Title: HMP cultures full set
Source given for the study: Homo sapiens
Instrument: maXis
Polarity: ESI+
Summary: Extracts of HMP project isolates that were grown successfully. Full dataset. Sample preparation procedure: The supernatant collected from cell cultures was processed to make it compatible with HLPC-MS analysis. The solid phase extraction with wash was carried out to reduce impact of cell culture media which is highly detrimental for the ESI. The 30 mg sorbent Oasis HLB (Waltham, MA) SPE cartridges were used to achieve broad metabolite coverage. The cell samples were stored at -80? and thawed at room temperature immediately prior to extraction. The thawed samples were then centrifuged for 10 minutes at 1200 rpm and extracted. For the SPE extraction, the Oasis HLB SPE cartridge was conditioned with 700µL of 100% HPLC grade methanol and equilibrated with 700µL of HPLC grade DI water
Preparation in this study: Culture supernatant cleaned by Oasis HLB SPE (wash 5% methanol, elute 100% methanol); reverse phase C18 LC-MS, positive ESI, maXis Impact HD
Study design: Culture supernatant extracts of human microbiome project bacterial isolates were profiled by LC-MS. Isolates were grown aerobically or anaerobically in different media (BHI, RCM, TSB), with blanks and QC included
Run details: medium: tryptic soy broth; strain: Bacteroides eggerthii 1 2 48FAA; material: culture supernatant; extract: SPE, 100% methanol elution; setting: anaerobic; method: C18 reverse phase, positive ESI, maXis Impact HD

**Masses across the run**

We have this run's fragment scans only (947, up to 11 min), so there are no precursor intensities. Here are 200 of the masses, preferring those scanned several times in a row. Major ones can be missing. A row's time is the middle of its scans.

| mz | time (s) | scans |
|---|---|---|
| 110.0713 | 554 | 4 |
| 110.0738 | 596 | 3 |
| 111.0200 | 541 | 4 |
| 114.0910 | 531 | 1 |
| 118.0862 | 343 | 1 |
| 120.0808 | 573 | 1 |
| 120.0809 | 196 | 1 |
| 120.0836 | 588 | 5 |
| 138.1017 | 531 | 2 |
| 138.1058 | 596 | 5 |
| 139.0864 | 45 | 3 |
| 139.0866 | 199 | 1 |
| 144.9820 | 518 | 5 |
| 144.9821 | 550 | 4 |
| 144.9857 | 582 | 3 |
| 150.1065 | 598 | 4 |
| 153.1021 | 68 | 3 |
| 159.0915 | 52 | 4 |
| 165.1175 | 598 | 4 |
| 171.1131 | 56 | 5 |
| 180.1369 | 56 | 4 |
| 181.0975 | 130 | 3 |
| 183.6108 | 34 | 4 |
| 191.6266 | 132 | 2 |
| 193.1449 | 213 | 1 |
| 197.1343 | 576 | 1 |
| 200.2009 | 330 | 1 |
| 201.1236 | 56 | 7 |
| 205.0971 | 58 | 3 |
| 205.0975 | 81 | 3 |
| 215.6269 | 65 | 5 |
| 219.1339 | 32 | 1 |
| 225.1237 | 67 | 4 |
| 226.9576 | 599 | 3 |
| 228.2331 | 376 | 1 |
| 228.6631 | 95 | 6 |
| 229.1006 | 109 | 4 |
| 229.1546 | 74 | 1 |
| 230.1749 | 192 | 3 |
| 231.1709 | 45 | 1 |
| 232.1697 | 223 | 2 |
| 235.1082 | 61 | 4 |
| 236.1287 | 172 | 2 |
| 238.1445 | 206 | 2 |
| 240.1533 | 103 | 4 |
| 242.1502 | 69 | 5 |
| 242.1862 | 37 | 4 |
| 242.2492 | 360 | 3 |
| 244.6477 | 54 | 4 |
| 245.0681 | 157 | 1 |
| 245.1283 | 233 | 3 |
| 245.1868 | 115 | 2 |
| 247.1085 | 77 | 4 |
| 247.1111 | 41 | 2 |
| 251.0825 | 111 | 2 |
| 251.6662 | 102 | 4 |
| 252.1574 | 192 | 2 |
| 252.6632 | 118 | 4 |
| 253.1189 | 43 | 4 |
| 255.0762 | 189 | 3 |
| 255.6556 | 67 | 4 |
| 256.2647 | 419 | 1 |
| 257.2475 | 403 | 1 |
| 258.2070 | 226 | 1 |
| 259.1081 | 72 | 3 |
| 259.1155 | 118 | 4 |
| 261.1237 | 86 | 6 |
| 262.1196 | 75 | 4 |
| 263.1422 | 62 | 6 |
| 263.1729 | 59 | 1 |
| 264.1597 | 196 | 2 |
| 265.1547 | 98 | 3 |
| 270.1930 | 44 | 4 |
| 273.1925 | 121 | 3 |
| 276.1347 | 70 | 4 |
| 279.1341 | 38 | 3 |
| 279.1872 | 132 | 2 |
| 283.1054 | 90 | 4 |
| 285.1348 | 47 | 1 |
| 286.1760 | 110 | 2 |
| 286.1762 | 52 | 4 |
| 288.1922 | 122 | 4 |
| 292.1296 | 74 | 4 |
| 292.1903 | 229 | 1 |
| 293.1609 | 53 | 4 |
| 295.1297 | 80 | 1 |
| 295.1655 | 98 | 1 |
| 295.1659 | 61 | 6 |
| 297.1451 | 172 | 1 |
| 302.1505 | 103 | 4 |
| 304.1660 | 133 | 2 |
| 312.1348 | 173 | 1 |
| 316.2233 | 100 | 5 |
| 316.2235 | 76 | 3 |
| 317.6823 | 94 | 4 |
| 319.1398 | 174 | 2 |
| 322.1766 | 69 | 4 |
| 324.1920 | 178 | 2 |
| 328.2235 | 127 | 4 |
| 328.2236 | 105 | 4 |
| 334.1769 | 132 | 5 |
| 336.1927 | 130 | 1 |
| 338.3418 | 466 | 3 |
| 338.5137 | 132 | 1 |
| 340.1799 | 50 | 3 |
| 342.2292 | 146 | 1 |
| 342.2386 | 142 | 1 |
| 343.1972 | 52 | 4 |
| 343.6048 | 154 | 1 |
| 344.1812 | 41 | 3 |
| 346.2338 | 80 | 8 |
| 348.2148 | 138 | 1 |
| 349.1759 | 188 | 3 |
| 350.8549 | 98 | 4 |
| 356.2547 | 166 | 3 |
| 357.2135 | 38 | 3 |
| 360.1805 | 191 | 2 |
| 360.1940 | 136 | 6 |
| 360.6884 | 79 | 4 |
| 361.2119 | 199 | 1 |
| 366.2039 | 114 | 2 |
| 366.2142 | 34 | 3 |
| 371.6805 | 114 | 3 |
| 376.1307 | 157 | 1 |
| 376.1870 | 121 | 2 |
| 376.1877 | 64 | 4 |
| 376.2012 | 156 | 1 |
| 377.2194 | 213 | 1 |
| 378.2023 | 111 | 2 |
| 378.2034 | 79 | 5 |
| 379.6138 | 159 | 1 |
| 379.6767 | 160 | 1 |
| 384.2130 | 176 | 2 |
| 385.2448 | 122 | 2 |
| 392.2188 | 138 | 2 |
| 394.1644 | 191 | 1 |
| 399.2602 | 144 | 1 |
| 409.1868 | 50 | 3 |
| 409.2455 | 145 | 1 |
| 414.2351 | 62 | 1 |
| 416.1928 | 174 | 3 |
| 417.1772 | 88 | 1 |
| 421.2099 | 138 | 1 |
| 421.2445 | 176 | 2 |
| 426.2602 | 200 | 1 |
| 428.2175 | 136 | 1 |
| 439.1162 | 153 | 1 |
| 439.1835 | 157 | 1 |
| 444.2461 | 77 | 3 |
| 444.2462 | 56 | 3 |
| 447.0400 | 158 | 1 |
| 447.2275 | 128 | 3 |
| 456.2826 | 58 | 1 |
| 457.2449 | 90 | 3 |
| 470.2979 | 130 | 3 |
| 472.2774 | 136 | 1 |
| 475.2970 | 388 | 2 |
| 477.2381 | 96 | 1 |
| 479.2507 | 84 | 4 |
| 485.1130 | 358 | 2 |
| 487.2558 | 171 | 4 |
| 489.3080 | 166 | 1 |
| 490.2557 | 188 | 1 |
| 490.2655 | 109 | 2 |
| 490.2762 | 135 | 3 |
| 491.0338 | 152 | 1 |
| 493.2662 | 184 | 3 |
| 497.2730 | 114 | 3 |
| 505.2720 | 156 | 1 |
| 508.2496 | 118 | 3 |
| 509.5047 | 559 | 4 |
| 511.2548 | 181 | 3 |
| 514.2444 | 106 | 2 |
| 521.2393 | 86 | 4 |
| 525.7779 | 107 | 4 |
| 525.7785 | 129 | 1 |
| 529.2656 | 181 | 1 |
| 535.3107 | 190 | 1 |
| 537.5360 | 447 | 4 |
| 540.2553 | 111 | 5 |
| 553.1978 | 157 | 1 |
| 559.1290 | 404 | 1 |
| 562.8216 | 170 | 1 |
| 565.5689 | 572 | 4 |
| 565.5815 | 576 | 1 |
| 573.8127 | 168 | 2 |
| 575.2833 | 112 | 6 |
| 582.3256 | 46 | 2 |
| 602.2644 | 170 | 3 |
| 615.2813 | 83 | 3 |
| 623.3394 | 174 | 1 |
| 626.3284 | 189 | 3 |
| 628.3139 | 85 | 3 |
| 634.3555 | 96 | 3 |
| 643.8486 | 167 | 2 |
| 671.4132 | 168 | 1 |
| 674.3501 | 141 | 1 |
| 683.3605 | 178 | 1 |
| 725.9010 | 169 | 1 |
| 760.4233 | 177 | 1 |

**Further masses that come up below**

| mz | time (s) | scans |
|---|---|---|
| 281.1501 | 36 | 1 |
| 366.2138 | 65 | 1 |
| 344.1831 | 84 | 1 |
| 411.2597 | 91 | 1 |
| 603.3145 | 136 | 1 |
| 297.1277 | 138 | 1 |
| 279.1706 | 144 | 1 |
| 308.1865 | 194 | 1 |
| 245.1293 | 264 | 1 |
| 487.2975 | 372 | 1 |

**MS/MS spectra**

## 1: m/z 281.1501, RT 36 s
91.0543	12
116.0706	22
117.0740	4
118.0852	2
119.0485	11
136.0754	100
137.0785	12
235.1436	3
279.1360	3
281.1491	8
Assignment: [M+H]+, C14H20N2O4, CC(C)C(NC(=O)C(N)Cc1ccc(O)cc1)C(=O)O, Tyrosyl-Valine [level 2].
Peak formulas, by exact mass: 281.1491 precursor; 235.1436 C13H19N2O2+ (CH2O2 lost); 136.0754 C8H10NO+ tyrosine immonium; 119.0485 C8H7O+; 118.0852 C5H12NO2+ (piece *NC(C(=O)O)C(C)C); 116.0706 C5H10NO2+ (piece *NC(C(=O)O)C(C)C); 91.0543 C7H7+ benzyl/tropylium

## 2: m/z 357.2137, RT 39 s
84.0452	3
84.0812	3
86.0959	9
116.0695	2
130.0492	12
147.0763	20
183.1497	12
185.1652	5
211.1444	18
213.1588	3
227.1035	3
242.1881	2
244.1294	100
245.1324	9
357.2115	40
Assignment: [M+H]+ of C16H28N4O5; a weak lead is Ile-Pro-Gln, CCC(C)C(N)C(=O)N1CCCC1C(=O)NC(CCC(N)=O)C(=O)O or something close to it.
Peak formulas, by exact mass: 357.2115 precursor; 244.1294 C10H18N3O4+; 211.1444 C11H19N2O2+; 185.1652 C10H21N2O+; 183.1497 C10H19N2O+; 147.0763 C5H11N2O3+; 130.0492 C5H8NO3+; 86.0959 C5H12N+
Ranked candidates for C16H28N4O5 [M+H]+: Ile-Pro-Gln, CCC(C)C(N)C(=O)N1CCCC1C(=O)NC(CCC(N)=O)C(=O)O, p=26%; Leu-Pro-Gln, CC(C)CC(N)C(=O)N1CCCC1C(=O)NC(CCC(N)=O)C(=O)O, p=15%; other, p=59%

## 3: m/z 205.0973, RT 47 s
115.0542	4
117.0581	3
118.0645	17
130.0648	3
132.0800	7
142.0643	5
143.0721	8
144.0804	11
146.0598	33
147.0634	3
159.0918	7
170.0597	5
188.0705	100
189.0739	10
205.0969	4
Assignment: Putatively Tryptophan (C11H12N2O2, [M+H]+): NC(Cc1c[nH]c2ccccc12)C(=O)O Alternative with the same formula: O=C(O)CNCc1c[nH]c2ccccc12.
Peak formulas, by exact mass: 205.0969 precursor; 188.0705 C11H10NO2+ (NH3 lost); 170.0597 C11H8NO+ (H2O + NH3 lost); 159.0918 C10H11N2+ (CH2O2 lost); 146.0598 C9H8NO+ (C2H5NO lost); 144.0804 C10H10N+ (CH3NO2 lost); 142.0643 C10H8N+ (CH5NO2 lost); 132.0800 C9H10N+ (C2H3NO2 lost); 130.0648 C9H8N+ (C2H5NO2 lost); 118.0645 C8H8N+ (C3H5NO2 lost); 115.0542 C9H7+ (C2H6N2O2 lost)

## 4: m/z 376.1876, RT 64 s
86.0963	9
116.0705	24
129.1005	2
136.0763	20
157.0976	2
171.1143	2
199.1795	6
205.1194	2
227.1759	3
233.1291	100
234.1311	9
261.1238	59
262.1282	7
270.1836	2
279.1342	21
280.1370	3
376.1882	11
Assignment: [M+H]+ of C19H25N3O5; probably Pro-Tyr-Pro, O=C(NC(Cc1ccc(O)cc1)C(=O)N1CCCC1C(=O)O)C1CCCN1 or a near isomer.
Peak formulas, by exact mass: 376.1882 precursor; 279.1342 C14H19N2O4+ (C5H7NO lost); 261.1238 C14H17N2O3+; 233.1291 C13H17N2O2+; 136.0763 C8H10NO+; 116.0705 C5H10NO2+; 86.0963 C5H12N+

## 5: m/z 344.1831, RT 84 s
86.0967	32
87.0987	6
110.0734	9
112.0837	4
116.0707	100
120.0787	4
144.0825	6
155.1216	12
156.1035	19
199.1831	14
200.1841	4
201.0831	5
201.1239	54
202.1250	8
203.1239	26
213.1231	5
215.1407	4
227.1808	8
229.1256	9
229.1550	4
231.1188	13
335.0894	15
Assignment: [M+H]+ of C15H25N3O6; a weak lead is Asp-Ile-Pro, CCC(C)C(NC(=O)C(N)CC(=O)O)C(=O)N1CCCC1C(=O)O or something close to it. A better scan would help confirm this.
Peak formulas, by exact mass: 229.1550 C11H21N2O3+; 213.1231 C10H17N2O3+; 201.1239 C9H17N2O3+; 116.0707 C5H10NO2+; 86.0967 C5H12N+
Ranked candidates for C15H25N3O6 [M+H]+: Asp-Ile-Pro, CCC(C)C(NC(=O)C(N)CC(=O)O)C(=O)N1CCCC1C(=O)O, p=34%; Asp-Leu-Pro, CC(C)CC(NC(=O)C(N)CC(=O)O)C(=O)N1CCCC1C(=O)O, p=3%; other, p=63%

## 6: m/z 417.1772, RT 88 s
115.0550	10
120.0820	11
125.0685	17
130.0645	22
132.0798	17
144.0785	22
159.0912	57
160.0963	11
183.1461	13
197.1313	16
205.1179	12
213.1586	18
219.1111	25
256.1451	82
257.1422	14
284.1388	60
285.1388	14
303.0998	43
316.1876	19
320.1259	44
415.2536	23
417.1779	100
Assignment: [M+H]+ of C20H24N4O6; probably O=C(O)CC(NC(=O)C(Cc1c[nH]c2ccccc12)NC(=O)C1CCCN1)C(=O)O or a near isomer.
Peak formulas, by exact mass: 417.1779 precursor; 316.1876 C17H24N4O2+•; 303.0998 C18H13N3O2+•; 284.1388 C16H18N3O2+; 257.1422 C16H19NO2+•; 219.1111 C12H15N2O2+; 205.1179 C8H17N2O4+; 197.1313 C15H17+; 159.0912 C10H11N2+; 132.0798 C9H10N+; 130.0645 C9H8N+; 115.0550 C9H7+

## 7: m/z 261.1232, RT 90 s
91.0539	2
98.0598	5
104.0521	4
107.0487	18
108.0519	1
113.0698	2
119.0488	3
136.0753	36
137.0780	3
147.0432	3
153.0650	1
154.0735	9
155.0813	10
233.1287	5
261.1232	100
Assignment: [M+H]+ of C14H16N2O3. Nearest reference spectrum cyclo(tyrosyl-prolyl), O=C1C(Cc2ccc(O)cc2)N=C(O)C2CCCN12; the fit is partial, so an isomer is as likely.
Peak formulas, by exact mass: 261.1232 precursor; 233.1287 C13H17N2O2+ (CO lost); 155.0813 C7H11N2O2+; 154.0735 C7H10N2O2+•; 153.0650 C7H9N2O2+; 147.0432 C9H7O2+; 136.0753 C8H10NO+; 119.0488 C8H7O+; 113.0698 C5H9N2O+; 107.0487 C7H7O+; 98.0598 C5H8NO+; 91.0539 C7H7+

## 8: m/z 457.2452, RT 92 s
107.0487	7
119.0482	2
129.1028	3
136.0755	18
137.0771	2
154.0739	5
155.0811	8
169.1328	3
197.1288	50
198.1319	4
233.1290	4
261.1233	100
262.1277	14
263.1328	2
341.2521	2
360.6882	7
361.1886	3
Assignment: [M+H]+ of C24H32N4O5; a weak lead is Mabetailiamide, CC(C)C1NC(=O)C2CCCN2C(=O)C(Cc2ccc(O)cc2)NC(=O)C2CCCN2C1=O or something close to it.
Peak formulas, by exact mass: 261.1233 C14H17N2O3+; 197.1288 C10H17N2O2+; 155.0811 C7H11N2O2+; 136.0755 C8H10NO+; 107.0487 C7H7O+

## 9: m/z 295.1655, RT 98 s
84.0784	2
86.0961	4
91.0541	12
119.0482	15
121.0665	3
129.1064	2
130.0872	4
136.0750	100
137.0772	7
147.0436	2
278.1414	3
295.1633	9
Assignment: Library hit: H-Tyr-Leu-OH; C15H22N2O4; [M+H]+; CC(C)CC(NC(=O)C(N)Cc1ccc(O)cc1)C(=O)O. Ambiguous: H-Tyr-Ile-OH (CCC(C)C(NC(=O)C(N)Cc1ccc(O)cc1)C(=O)O) fits too.
Peak formulas, by exact mass: 295.1633 precursor; 147.0436 C9H7O2+; 136.0750 C8H10NO+; 119.0482 C8H7O+; 91.0541 C7H7+; 86.0961 C5H12N+

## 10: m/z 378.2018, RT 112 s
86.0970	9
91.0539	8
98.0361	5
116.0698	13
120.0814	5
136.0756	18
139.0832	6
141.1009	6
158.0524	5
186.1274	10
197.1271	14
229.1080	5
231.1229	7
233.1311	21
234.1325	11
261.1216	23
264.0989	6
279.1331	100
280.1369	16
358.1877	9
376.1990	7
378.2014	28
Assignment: [M+H]+ of C19H27N3O5; a weak lead is Val-Pro-Tyr, CC(C)C(N)C(=O)N1CCCC1C(=O)NC(Cc1ccc(O)cc1)C(=O)O or something close to it. A better scan would help confirm this.
Peak formulas, by exact mass: 279.1331 C14H19N2O4+ (C5H9NO lost); 261.1216 C14H17N2O3+; 234.1325 C10H20NO5+; 233.1311 C18H17+; 231.1229 C11H19O5+; 229.1080 C11H17O5+; 197.1271 C10H17N2O2+; 186.1274 C13H16N+; 141.1009 C7H13N2O+; 136.0756 C8H10NO+; 116.0698 C5H10NO2+; 91.0539 C7H7+; 86.0970 C5H12N+

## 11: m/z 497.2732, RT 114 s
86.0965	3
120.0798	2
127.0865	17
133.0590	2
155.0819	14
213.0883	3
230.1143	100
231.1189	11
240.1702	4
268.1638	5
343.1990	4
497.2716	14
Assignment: [M+H]+ of C22H36N6O7; a weak lead is CCC(C)C(NC(=O)C1CCCN1C(=O)CN)C(=O)N1CCCC1C(=O)NC(CC(N)=O)C(=O)O or something close to it. Likely class: Polypeptides.
Peak formulas, by exact mass: 268.1638 C13H22N3O3+; 155.0819 C7H11N2O2+; 127.0865 C6H11N2O+

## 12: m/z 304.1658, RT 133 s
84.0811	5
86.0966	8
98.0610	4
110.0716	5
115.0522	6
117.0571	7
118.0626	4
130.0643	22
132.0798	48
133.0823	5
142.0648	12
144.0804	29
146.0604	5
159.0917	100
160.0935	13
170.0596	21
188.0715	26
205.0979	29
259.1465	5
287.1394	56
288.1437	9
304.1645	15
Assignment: [M+H]+ of C16H21N3O3; a weak lead is tryptophylvaline, CC(C)C(NC(=O)C(N)Cc1c[nH]c2ccccc12)C(=O)O or something close to it. Likely class: Carboxylic acids and derivatives.
Peak formulas, by exact mass: 304.1645 precursor; 287.1394 C16H19N2O3+ (NH3 lost); 205.0979 C11H13N2O2+ (C5H9NO lost); 188.0715 C11H10NO2+; 170.0596 C11H8NO+; 159.0917 C10H11N2+; 146.0604 C9H8NO+; 144.0804 C10H10N+; 142.0648 C10H8N+; 132.0798 C9H10N+; 130.0643 C9H8N+; 110.0716 C5H8N3+; 98.0610 C5H8NO+; 86.0966 C5H12N+; 84.0811 C5H10N+

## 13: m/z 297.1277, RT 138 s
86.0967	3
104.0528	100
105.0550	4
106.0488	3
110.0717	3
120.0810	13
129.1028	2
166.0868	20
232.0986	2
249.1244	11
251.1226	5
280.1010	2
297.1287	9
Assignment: C14H20N2O3S, [M+H]+: H-Met-Phe-OH or an isomer (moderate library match). CSCCC(N)C(=O)NC(Cc1ccccc1)C(=O)O.
Peak formulas, by exact mass: 297.1287 precursor; 232.0986 C10H18NO3S+ (C4H3N lost); 166.0868 C9H12NO2+; 104.0528 C4H10NS+; 86.0967 C5H12N+

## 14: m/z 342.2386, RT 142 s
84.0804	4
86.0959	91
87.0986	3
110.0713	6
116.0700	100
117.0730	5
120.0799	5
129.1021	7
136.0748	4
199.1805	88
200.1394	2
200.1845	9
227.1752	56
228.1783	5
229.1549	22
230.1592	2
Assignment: [M+H]+ of C17H31N3O4; a weak lead is Ile-Ile-Pro, CCC(C)C(N)C(=O)NC(C(=O)N1CCCC1C(=O)O)C(C)CC or something close to it.
Peak formulas, by exact mass: 229.1549 C11H21N2O3+; 227.1752 C12H23N2O2+; 199.1805 C11H23N2O+; 129.1021 C6H13N2O+; 116.0700 C5H10NO2+; 110.0713 C5H8N3+; 86.0959 C5H12N+; 84.0804 C5H10N+
Ranked candidates for C17H31N3O4 [M+H]+: Ile-Ile-Pro, CCC(C)C(N)C(=O)NC(C(=O)N1CCCC1C(=O)O)C(C)CC, p=25%; Ile-Leu-Pro, CCC(C)C(N)C(=O)NC(CC(C)C)C(=O)N1CCCC1C(=O)O, p=8%; Leu-Ile-Pro, CCC(C)C(NC(=O)C(N)CC(C)C)C(=O)N1CCCC1C(=O)O, p=5%; Leu-Leu-Pro, CC(C)CC(N)C(=O)NC(CC(C)C)C(=O)N1CCCC1C(=O)O, p=5%; other, p=57%

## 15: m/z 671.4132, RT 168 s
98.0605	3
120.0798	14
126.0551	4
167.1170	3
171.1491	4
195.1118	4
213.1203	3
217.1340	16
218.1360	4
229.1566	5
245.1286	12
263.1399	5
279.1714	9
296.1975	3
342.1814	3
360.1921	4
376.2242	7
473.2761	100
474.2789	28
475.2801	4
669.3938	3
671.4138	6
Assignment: [M+H]+ of C35H54N6O7; a weak lead is CC(C)CC(NC(=O)C(Cc1ccccc1)NC(=O)C1CCCN1C(=O)C1CCCN1C(=O)C(NC(=O)C(N)C(C)C)C(C)C)C(=O)O or something close to it.
Peak formulas, by exact mass: 671.4138 precursor; 473.2761 C25H37N4O5+; 263.1399 C14H19N2O3+; 245.1286 C14H17N2O2+; 217.1340 C13H17N2O+; 195.1118 C10H15N2O2+; 126.0551 C6H8NO2+

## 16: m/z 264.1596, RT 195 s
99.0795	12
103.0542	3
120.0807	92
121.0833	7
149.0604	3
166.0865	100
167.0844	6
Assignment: C15H21NO3, seen as [M+H]+. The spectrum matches Phe-C6:0, CCCCCC(=O)NC(Cc1ccccc1)C(=O)O (MSI level 2).
Peak formulas, by exact mass: 167.0844 C13H11+; 166.0865 C9H12NO2+ (piece *NC(Cc1ccccc1)C(=O)O); 149.0604 C9H9O2+ (piece *C(Cc1ccccc1)C(=O)O); 103.0542 C8H7+; 99.0795 C6H11O+ (piece *C(=O)CCCCC)

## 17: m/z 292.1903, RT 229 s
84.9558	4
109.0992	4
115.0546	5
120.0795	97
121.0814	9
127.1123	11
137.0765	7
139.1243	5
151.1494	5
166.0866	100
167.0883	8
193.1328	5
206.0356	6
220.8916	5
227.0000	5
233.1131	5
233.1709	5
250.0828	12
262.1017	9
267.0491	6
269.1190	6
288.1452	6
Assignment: [M+H]+ of C17H25NO3; a weak lead is Phe-C8:0, CCCCCCCC(=O)NC(Cc1ccccc1)C(=O)O or something close to it. A better scan would help confirm this.
Peak formulas, by exact mass: 166.0866 C9H12NO2+; 127.1123 C8H15O+; 115.0546 C9H7+
Ranked candidates for C17H25NO3 [M+H]+: Phe-C8:0, CCCCCCCC(=O)NC(Cc1ccccc1)C(=O)O, p=37%; CC(C)CCCCC(=O)NC(Cc1ccccc1)C(=O)O (in silico), p=3%; other, p=60%

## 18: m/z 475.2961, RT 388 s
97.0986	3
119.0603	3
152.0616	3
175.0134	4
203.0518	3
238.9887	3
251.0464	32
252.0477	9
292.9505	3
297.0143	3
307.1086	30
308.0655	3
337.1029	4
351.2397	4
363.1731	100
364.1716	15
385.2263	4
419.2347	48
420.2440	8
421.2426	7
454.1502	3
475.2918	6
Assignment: [M+H]+ of C28H43O4P; best candidate, uncertain: bis(2,4-ditert-butylphenyl) hydrogen phosphate, CC(C)(C)c1ccc(OP(=O)(O)Oc2ccc(C(C)(C)C)cc2C(C)(C)C)c(C(C)(C)C)c1.
Peak formulas, by exact mass: 475.2918 precursor; 419.2347 C24H36O4P+ (C4H8 lost); 363.1731 C20H28O4P+; 307.1086 C16H20O4P+
Ranked candidates for C28H43O4P [M+H]+: bis(2,4-ditert-butylphenyl) hydrogen phosphate, CC(C)(C)c1ccc(OP(=O)(O)Oc2ccc(C(C)(C)C)cc2C(C)(C)C)c(C(C)(C)C)c1, p=55%; other, p=45%

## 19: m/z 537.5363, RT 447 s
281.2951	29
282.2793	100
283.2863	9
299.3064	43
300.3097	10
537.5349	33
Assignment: [M+H]+ of C34H68N2O2; a weak lead is N-[2-(hexadecanoylamino)ethyl]hexadecanamide, CCCCCCCCCCCCCCCC(=O)NCCNC(=O)CCCCCCCCCCCCCCC or something close to it.
Peak formulas, by exact mass: 537.5349 precursor; 299.3064 C18H39N2O+; 282.2793 C18H36NO+; 281.2951 C18H37N2+

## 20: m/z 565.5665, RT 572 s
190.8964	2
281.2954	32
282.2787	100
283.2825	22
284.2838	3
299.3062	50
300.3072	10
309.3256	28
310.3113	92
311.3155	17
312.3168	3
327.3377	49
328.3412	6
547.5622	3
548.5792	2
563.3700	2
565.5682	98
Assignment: [M+H]+ of C36H72N2O2; probably N-[2-(hexadecanoylamino)ethyl]octadecanamide, CCCCCCCCCCCCCCCCCC(=O)NCCNC(=O)CCCCCCCCCCCCCCC or a near isomer.
Peak formulas, by exact mass: 565.5682 precursor; 327.3377 C20H43N2O+; 310.3113 C20H40NO+; 309.3256 C20H41N2+; 299.3062 C18H39N2O+; 282.2787 C18H36NO+; 281.2954 C18H37N2+

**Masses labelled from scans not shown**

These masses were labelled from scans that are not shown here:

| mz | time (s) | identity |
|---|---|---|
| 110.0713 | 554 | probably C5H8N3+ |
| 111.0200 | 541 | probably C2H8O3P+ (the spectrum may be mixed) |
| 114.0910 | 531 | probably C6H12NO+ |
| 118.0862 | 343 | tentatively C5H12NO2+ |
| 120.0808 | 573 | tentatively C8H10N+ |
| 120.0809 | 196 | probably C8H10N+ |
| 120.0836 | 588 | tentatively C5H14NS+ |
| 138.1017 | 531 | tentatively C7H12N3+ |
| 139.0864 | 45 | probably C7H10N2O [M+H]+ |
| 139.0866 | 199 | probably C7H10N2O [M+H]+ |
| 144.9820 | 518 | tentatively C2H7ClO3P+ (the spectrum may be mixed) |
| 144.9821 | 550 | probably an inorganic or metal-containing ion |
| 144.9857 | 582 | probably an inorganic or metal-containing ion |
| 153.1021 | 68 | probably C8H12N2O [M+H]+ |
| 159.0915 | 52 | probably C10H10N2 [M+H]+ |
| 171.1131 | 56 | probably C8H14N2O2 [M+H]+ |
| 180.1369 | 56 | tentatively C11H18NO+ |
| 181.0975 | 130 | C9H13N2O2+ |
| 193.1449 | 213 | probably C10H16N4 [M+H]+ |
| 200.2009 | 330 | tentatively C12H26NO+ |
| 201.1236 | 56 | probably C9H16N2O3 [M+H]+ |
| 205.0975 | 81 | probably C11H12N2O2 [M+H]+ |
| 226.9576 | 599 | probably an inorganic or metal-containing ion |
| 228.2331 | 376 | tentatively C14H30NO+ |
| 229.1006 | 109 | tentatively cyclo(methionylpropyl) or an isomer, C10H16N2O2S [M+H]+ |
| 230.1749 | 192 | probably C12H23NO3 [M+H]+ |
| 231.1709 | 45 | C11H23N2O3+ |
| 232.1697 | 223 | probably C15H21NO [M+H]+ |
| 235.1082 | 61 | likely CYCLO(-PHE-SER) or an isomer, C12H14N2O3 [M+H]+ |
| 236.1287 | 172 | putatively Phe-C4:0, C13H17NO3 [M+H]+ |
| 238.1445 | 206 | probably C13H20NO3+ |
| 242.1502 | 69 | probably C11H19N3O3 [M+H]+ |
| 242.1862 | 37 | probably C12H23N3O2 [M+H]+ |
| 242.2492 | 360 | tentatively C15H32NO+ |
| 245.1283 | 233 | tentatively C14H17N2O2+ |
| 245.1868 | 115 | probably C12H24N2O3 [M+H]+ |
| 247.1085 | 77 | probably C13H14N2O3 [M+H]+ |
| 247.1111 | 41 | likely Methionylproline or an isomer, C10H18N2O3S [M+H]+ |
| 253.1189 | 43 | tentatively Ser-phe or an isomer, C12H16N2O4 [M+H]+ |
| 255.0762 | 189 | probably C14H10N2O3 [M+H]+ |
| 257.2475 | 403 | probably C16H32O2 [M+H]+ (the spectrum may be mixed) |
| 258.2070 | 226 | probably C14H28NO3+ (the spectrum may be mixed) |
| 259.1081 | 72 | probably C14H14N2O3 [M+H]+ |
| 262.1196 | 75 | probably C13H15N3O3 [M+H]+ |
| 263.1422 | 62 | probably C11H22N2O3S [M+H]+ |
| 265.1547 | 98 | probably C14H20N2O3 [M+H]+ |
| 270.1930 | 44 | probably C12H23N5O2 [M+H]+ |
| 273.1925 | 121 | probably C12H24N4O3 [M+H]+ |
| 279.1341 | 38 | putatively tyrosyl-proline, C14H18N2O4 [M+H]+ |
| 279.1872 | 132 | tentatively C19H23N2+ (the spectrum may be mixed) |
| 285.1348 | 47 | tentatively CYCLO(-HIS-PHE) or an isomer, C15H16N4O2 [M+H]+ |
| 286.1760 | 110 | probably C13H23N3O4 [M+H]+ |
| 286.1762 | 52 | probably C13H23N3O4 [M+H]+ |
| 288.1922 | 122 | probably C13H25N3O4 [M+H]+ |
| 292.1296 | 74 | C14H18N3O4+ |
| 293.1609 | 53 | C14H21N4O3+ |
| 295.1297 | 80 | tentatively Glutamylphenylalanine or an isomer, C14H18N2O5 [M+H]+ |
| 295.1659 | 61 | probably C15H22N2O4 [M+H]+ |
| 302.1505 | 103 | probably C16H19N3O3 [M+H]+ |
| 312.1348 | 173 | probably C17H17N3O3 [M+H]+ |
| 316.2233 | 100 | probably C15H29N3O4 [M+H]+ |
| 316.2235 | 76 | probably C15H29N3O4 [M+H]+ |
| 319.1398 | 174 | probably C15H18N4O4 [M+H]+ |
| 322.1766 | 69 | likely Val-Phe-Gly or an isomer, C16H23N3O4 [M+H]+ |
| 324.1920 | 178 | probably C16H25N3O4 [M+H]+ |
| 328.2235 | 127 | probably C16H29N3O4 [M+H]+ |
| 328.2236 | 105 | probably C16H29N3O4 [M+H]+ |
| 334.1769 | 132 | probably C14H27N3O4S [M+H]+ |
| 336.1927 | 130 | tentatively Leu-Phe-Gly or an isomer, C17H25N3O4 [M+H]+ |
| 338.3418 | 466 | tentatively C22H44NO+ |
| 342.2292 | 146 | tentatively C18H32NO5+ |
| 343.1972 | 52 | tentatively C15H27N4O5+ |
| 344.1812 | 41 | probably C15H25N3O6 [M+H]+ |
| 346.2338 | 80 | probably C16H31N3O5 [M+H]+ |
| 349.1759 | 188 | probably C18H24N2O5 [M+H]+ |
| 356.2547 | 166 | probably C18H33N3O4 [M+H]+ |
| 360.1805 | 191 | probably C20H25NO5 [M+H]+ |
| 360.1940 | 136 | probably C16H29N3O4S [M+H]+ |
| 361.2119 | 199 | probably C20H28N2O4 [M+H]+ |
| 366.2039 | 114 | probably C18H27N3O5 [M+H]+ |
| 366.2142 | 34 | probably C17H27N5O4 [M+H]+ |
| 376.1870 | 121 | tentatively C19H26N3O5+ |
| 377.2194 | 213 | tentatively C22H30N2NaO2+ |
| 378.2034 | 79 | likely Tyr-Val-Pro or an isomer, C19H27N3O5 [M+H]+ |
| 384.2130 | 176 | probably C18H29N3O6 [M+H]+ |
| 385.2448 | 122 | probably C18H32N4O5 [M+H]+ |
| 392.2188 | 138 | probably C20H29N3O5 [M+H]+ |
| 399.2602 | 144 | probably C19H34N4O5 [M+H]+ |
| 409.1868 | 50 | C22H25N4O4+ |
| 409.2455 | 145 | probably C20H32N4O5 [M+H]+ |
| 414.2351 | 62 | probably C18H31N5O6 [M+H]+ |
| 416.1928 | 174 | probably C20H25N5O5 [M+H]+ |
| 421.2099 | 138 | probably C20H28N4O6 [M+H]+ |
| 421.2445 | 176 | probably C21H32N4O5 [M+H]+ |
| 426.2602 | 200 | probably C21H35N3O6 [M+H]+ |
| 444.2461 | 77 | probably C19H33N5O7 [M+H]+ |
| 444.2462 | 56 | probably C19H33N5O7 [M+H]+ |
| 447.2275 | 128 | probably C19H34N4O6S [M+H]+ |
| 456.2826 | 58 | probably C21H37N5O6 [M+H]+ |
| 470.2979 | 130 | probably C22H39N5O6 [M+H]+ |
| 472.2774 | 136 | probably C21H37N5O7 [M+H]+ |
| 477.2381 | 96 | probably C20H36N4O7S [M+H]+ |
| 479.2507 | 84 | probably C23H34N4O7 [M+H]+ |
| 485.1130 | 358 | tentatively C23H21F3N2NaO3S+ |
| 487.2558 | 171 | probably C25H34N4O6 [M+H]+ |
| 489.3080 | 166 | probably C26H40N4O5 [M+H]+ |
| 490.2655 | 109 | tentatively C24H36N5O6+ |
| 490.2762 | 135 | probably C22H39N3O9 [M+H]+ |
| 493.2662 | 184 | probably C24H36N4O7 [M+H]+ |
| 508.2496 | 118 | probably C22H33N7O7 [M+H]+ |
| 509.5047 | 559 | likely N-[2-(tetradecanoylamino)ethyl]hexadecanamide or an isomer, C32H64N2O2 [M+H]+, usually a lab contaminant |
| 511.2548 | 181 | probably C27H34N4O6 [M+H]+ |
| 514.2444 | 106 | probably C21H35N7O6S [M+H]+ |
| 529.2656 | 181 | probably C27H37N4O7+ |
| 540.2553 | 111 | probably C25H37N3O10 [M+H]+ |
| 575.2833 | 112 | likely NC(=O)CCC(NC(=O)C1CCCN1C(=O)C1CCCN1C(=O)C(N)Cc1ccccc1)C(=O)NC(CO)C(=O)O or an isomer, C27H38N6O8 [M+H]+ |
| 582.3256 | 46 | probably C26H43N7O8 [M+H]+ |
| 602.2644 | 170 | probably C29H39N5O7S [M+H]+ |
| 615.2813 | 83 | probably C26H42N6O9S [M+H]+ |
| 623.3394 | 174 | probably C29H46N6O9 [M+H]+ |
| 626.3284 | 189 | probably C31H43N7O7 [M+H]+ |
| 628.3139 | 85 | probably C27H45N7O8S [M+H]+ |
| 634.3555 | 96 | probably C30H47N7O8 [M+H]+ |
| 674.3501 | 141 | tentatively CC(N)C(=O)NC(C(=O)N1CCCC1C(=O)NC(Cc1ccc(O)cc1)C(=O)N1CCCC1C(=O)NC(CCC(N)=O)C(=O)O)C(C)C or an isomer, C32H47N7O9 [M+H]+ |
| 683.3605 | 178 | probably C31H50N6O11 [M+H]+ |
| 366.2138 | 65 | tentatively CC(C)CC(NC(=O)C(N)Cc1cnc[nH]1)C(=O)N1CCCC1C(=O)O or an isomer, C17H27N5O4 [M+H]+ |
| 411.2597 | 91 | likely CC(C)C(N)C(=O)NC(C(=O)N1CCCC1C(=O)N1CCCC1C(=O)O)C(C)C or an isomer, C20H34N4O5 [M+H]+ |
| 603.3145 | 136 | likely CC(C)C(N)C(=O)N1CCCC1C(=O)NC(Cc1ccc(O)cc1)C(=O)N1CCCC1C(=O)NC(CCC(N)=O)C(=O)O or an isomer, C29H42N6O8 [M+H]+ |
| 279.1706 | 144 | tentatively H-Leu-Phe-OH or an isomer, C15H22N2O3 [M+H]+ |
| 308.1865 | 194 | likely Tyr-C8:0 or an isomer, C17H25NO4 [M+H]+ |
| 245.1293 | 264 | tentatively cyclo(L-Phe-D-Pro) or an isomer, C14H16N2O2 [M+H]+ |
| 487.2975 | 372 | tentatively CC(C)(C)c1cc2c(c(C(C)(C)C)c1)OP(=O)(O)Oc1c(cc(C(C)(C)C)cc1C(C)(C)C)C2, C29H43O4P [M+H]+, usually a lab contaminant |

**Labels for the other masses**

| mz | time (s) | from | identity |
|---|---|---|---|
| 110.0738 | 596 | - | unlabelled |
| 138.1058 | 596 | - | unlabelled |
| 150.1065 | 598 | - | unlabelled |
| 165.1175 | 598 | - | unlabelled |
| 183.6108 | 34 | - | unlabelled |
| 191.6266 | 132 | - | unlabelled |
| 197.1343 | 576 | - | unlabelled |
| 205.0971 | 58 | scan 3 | putatively Tryptophan or an isomer, C11H12N2O2 [M+H]+ |
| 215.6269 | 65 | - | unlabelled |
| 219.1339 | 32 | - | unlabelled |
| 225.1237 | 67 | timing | probably [M+H-NH3]+ of the molecule that gives 242.1502 (C11H19N3O3) |
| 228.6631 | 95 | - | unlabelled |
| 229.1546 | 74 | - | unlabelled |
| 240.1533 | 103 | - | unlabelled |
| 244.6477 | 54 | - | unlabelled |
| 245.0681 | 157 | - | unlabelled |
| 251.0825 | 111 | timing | probably [M+Na]+ of the molecule that gives 229.1006 (tentatively cyclo(methionylpropyl) or an isomer) |
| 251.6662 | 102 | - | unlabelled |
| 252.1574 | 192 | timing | probably [M+Na]+ of the molecule that gives 230.1749 (C12H23NO3) |
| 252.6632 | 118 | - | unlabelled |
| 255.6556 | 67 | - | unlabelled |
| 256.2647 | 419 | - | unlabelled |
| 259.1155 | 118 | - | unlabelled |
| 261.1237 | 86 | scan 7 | tentatively cyclo(tyrosyl-prolyl) or an isomer, C14H16N2O3 [M+H]+ |
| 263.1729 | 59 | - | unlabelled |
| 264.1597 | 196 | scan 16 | putatively Phe-C6:0, C15H21NO3 [M+H]+ |
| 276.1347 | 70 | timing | probably [M+NH4]+ of the molecule that gives 259.1081 (C14H14N2O3) |
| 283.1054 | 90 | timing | probably [M+Na]+ of the molecule that gives 261.1237 (tentatively cyclo(tyrosyl-prolyl) or an isomer) |
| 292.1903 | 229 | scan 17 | tentatively Phe-C8:0 or an isomer, C17H25NO3 [M+H]+ |
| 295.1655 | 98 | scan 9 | putatively H-Tyr-Leu-OH or an isomer, C15H22N2O4 [M+H]+ |
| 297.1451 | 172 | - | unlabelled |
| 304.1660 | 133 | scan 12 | tentatively tryptophylvaline or an isomer, C16H21N3O3 [M+H]+ |
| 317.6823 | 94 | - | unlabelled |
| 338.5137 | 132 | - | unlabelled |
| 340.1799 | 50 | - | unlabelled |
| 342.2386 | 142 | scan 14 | tentatively Ile-Ile-Pro or an isomer, C17H31N3O4 [M+H]+ |
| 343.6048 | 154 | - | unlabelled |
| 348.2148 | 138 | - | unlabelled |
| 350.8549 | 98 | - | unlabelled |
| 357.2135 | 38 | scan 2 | tentatively Ile-Pro-Gln or an isomer, C16H28N4O5 [M+H]+ |
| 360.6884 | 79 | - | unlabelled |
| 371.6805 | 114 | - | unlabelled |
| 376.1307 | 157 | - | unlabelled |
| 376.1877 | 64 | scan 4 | likely Pro-Tyr-Pro or an isomer, C19H25N3O5 [M+H]+ |
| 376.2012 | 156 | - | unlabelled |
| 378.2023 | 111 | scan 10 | tentatively Val-Pro-Tyr or an isomer, C19H27N3O5 [M+H]+ |
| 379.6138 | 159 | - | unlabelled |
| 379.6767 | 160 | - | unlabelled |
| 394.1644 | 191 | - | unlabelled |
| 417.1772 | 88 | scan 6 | likely O=C(O)CC(NC(=O)C(Cc1c[nH]c2ccccc12)NC(=O)C1CCCN1)C(=O)O or an isomer, C20H24N4O6 [M+H]+ |
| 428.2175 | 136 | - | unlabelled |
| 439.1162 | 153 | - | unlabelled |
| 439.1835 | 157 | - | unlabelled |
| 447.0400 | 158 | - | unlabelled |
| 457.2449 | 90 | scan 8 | tentatively Mabetailiamide or an isomer, C24H32N4O5 [M+H]+ |
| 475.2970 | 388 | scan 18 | tentatively bis(2,4-ditert-butylphenyl) hydrogen phosphate, C28H43O4P [M+H]+, usually a lab contaminant |
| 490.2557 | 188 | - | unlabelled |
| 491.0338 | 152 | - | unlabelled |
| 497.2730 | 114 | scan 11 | tentatively CCC(C)C(NC(=O)C1CCCN1C(=O)CN)C(=O)N1CCCC1C(=O)NC(CC(N)=O)C(=O)O or an isomer, C22H36N6O7 [M+H]+ |
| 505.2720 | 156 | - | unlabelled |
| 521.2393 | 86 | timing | probably [2M+H]+ of the molecule that gives 261.1237 (tentatively cyclo(tyrosyl-prolyl) or an isomer) |
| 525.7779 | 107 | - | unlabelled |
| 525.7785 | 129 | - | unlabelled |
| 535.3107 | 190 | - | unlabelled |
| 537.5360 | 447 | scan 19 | tentatively N-[2-(hexadecanoylamino)ethyl]hexadecanamide or an isomer, C34H68N2O2 [M+H]+, usually a lab contaminant |
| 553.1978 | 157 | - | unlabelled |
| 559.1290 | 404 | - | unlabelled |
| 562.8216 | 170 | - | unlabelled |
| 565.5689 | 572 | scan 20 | likely N-[2-(hexadecanoylamino)ethyl]octadecanamide or an isomer, C36H72N2O2 [M+H]+, usually a lab contaminant |
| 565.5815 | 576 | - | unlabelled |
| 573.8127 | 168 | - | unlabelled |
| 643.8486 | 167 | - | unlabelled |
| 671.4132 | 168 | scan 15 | tentatively CC(C)CC(NC(=O)C(Cc1ccccc1)NC(=O)C1CCCN1C(=O)C1CCCN1C(=O)C(NC(=O)C(N)C(C)C)C(C)C)C(=O)O or an isomer, C35H54N6O7 [M+H]+ |
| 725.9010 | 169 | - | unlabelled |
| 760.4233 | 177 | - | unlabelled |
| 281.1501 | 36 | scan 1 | putatively Tyrosyl-Valine, C14H20N2O4 [M+H]+ |
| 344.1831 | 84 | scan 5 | tentatively Asp-Ile-Pro or an isomer, C15H25N3O6 [M+H]+ |
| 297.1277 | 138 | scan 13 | tentatively H-Met-Phe-OH or an isomer, C14H20N2O3S [M+H]+ |

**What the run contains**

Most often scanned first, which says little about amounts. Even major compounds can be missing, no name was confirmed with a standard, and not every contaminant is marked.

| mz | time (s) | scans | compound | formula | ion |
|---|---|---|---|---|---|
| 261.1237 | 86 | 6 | tentatively cyclo(tyrosyl-prolyl) or an isomer | C14H16N2O3 | [M+H]+ |
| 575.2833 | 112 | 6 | likely NC(=O)CCC(NC(=O)C1CCCN1C(=O)C1CCCN1C(=O)C(N)Cc1ccccc1)C(=O)NC(CO)C(=O)O or an isomer | C27H38N6O8 | [M+H]+ |
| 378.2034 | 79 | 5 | likely Tyr-Val-Pro or an isomer | C19H27N3O5 | [M+H]+ |
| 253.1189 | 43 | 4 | tentatively Ser-phe or an isomer | C12H16N2O4 | [M+H]+ |
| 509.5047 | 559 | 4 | likely N-[2-(tetradecanoylamino)ethyl]hexadecanamide or an isomer, usually a lab contaminant | C32H64N2O2 | [M+H]+ |
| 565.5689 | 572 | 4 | likely N-[2-(hexadecanoylamino)ethyl]octadecanamide or an isomer, usually a lab contaminant | C36H72N2O2 | [M+H]+ |
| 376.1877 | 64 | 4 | likely Pro-Tyr-Pro or an isomer | C19H25N3O5 | [M+H]+ |
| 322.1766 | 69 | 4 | likely Val-Phe-Gly or an isomer | C16H23N3O4 | [M+H]+ |
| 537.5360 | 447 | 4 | tentatively N-[2-(hexadecanoylamino)ethyl]hexadecanamide or an isomer, usually a lab contaminant | C34H68N2O2 | [M+H]+ |
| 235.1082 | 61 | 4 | likely CYCLO(-PHE-SER) or an isomer | C12H14N2O3 | [M+H]+ |
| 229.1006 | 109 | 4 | tentatively cyclo(methionylpropyl) or an isomer | C10H16N2O2S | [M+H]+ |
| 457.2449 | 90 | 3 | tentatively Mabetailiamide or an isomer | C24H32N4O5 | [M+H]+ |
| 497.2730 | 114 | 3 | tentatively CCC(C)C(NC(=O)C1CCCN1C(=O)CN)C(=O)N1CCCC1C(=O)NC(CC(N)=O)C(=O)O or an isomer | C22H36N6O7 | [M+H]+ |
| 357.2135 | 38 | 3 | tentatively Ile-Pro-Gln or an isomer | C16H28N4O5 | [M+H]+ |
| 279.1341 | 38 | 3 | putatively tyrosyl-proline | C14H18N2O4 | [M+H]+ |
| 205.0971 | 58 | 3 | putatively Tryptophan or an isomer | C11H12N2O2 | [M+H]+ |
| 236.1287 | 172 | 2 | putatively Phe-C4:0 | C13H17NO3 | [M+H]+ |
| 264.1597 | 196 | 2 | putatively Phe-C6:0 | C15H21NO3 | [M+H]+ |
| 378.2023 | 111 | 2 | tentatively Val-Pro-Tyr or an isomer | C19H27N3O5 | [M+H]+ |
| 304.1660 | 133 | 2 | tentatively tryptophylvaline or an isomer | C16H21N3O3 | [M+H]+ |
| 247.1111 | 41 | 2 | likely Methionylproline or an isomer | C10H18N2O3S | [M+H]+ |
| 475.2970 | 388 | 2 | tentatively bis(2,4-ditert-butylphenyl) hydrogen phosphate, usually a lab contaminant | C28H43O4P | [M+H]+ |
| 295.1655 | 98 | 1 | putatively H-Tyr-Leu-OH or an isomer | C15H22N2O4 | [M+H]+ |
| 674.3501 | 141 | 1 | tentatively CC(N)C(=O)NC(C(=O)N1CCCC1C(=O)NC(Cc1ccc(O)cc1)C(=O)N1CCCC1C(=O)NC(CCC(N)=O)C(=O)O)C(C)C or an isomer | C32H47N7O9 | [M+H]+ |
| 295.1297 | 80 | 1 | tentatively Glutamylphenylalanine or an isomer | C14H18N2O5 | [M+H]+ |
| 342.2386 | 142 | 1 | tentatively Ile-Ile-Pro or an isomer | C17H31N3O4 | [M+H]+ |
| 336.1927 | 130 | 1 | tentatively Leu-Phe-Gly or an isomer | C17H25N3O4 | [M+H]+ |
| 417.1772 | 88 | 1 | likely O=C(O)CC(NC(=O)C(Cc1c[nH]c2ccccc12)NC(=O)C1CCCN1)C(=O)O or an isomer | C20H24N4O6 | [M+H]+ |
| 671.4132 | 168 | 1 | tentatively CC(C)CC(NC(=O)C(Cc1ccccc1)NC(=O)C1CCCN1C(=O)C1CCCN1C(=O)C(NC(=O)C(N)C(C)C)C(C)C)C(=O)O or an isomer | C35H54N6O7 | [M+H]+ |
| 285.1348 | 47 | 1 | tentatively CYCLO(-HIS-PHE) or an isomer | C15H16N4O2 | [M+H]+ |
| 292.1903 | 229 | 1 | tentatively Phe-C8:0 or an isomer | C17H25NO3 | [M+H]+ |
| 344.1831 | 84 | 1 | tentatively Asp-Ile-Pro or an isomer | C15H25N3O6 | [M+H]+ |
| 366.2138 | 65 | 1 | tentatively CC(C)CC(NC(=O)C(N)Cc1cnc[nH]1)C(=O)N1CCCC1C(=O)O or an isomer | C17H27N5O4 | [M+H]+ |
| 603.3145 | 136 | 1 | likely CC(C)C(N)C(=O)N1CCCC1C(=O)NC(Cc1ccc(O)cc1)C(=O)N1CCCC1C(=O)NC(CCC(N)=O)C(=O)O or an isomer | C29H42N6O8 | [M+H]+ |
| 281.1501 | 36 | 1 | putatively Tyrosyl-Valine | C14H20N2O4 | [M+H]+ |
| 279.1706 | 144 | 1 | tentatively H-Leu-Phe-OH or an isomer | C15H22N2O3 | [M+H]+ |
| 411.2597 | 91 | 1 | likely CC(C)C(N)C(=O)NC(C(=O)N1CCCC1C(=O)N1CCCC1C(=O)O)C(C)C or an isomer | C20H34N4O5 | [M+H]+ |
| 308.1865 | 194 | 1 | likely Tyr-C8:0 or an isomer | C17H25NO4 | [M+H]+ |
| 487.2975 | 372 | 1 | tentatively CC(C)(C)c1cc2c(c(C(C)(C)C)c1)OP(=O)(O)Oc1c(cc(C(C)(C)C)cc1C(C)(C)C)C2, usually a lab contaminant | C29H43O4P | [M+H]+ |
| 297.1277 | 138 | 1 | tentatively H-Met-Phe-OH or an isomer | C14H20N2O3S | [M+H]+ |
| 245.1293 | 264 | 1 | tentatively cyclo(L-Phe-D-Pro) or an isomer | C14H16N2O2 | [M+H]+ |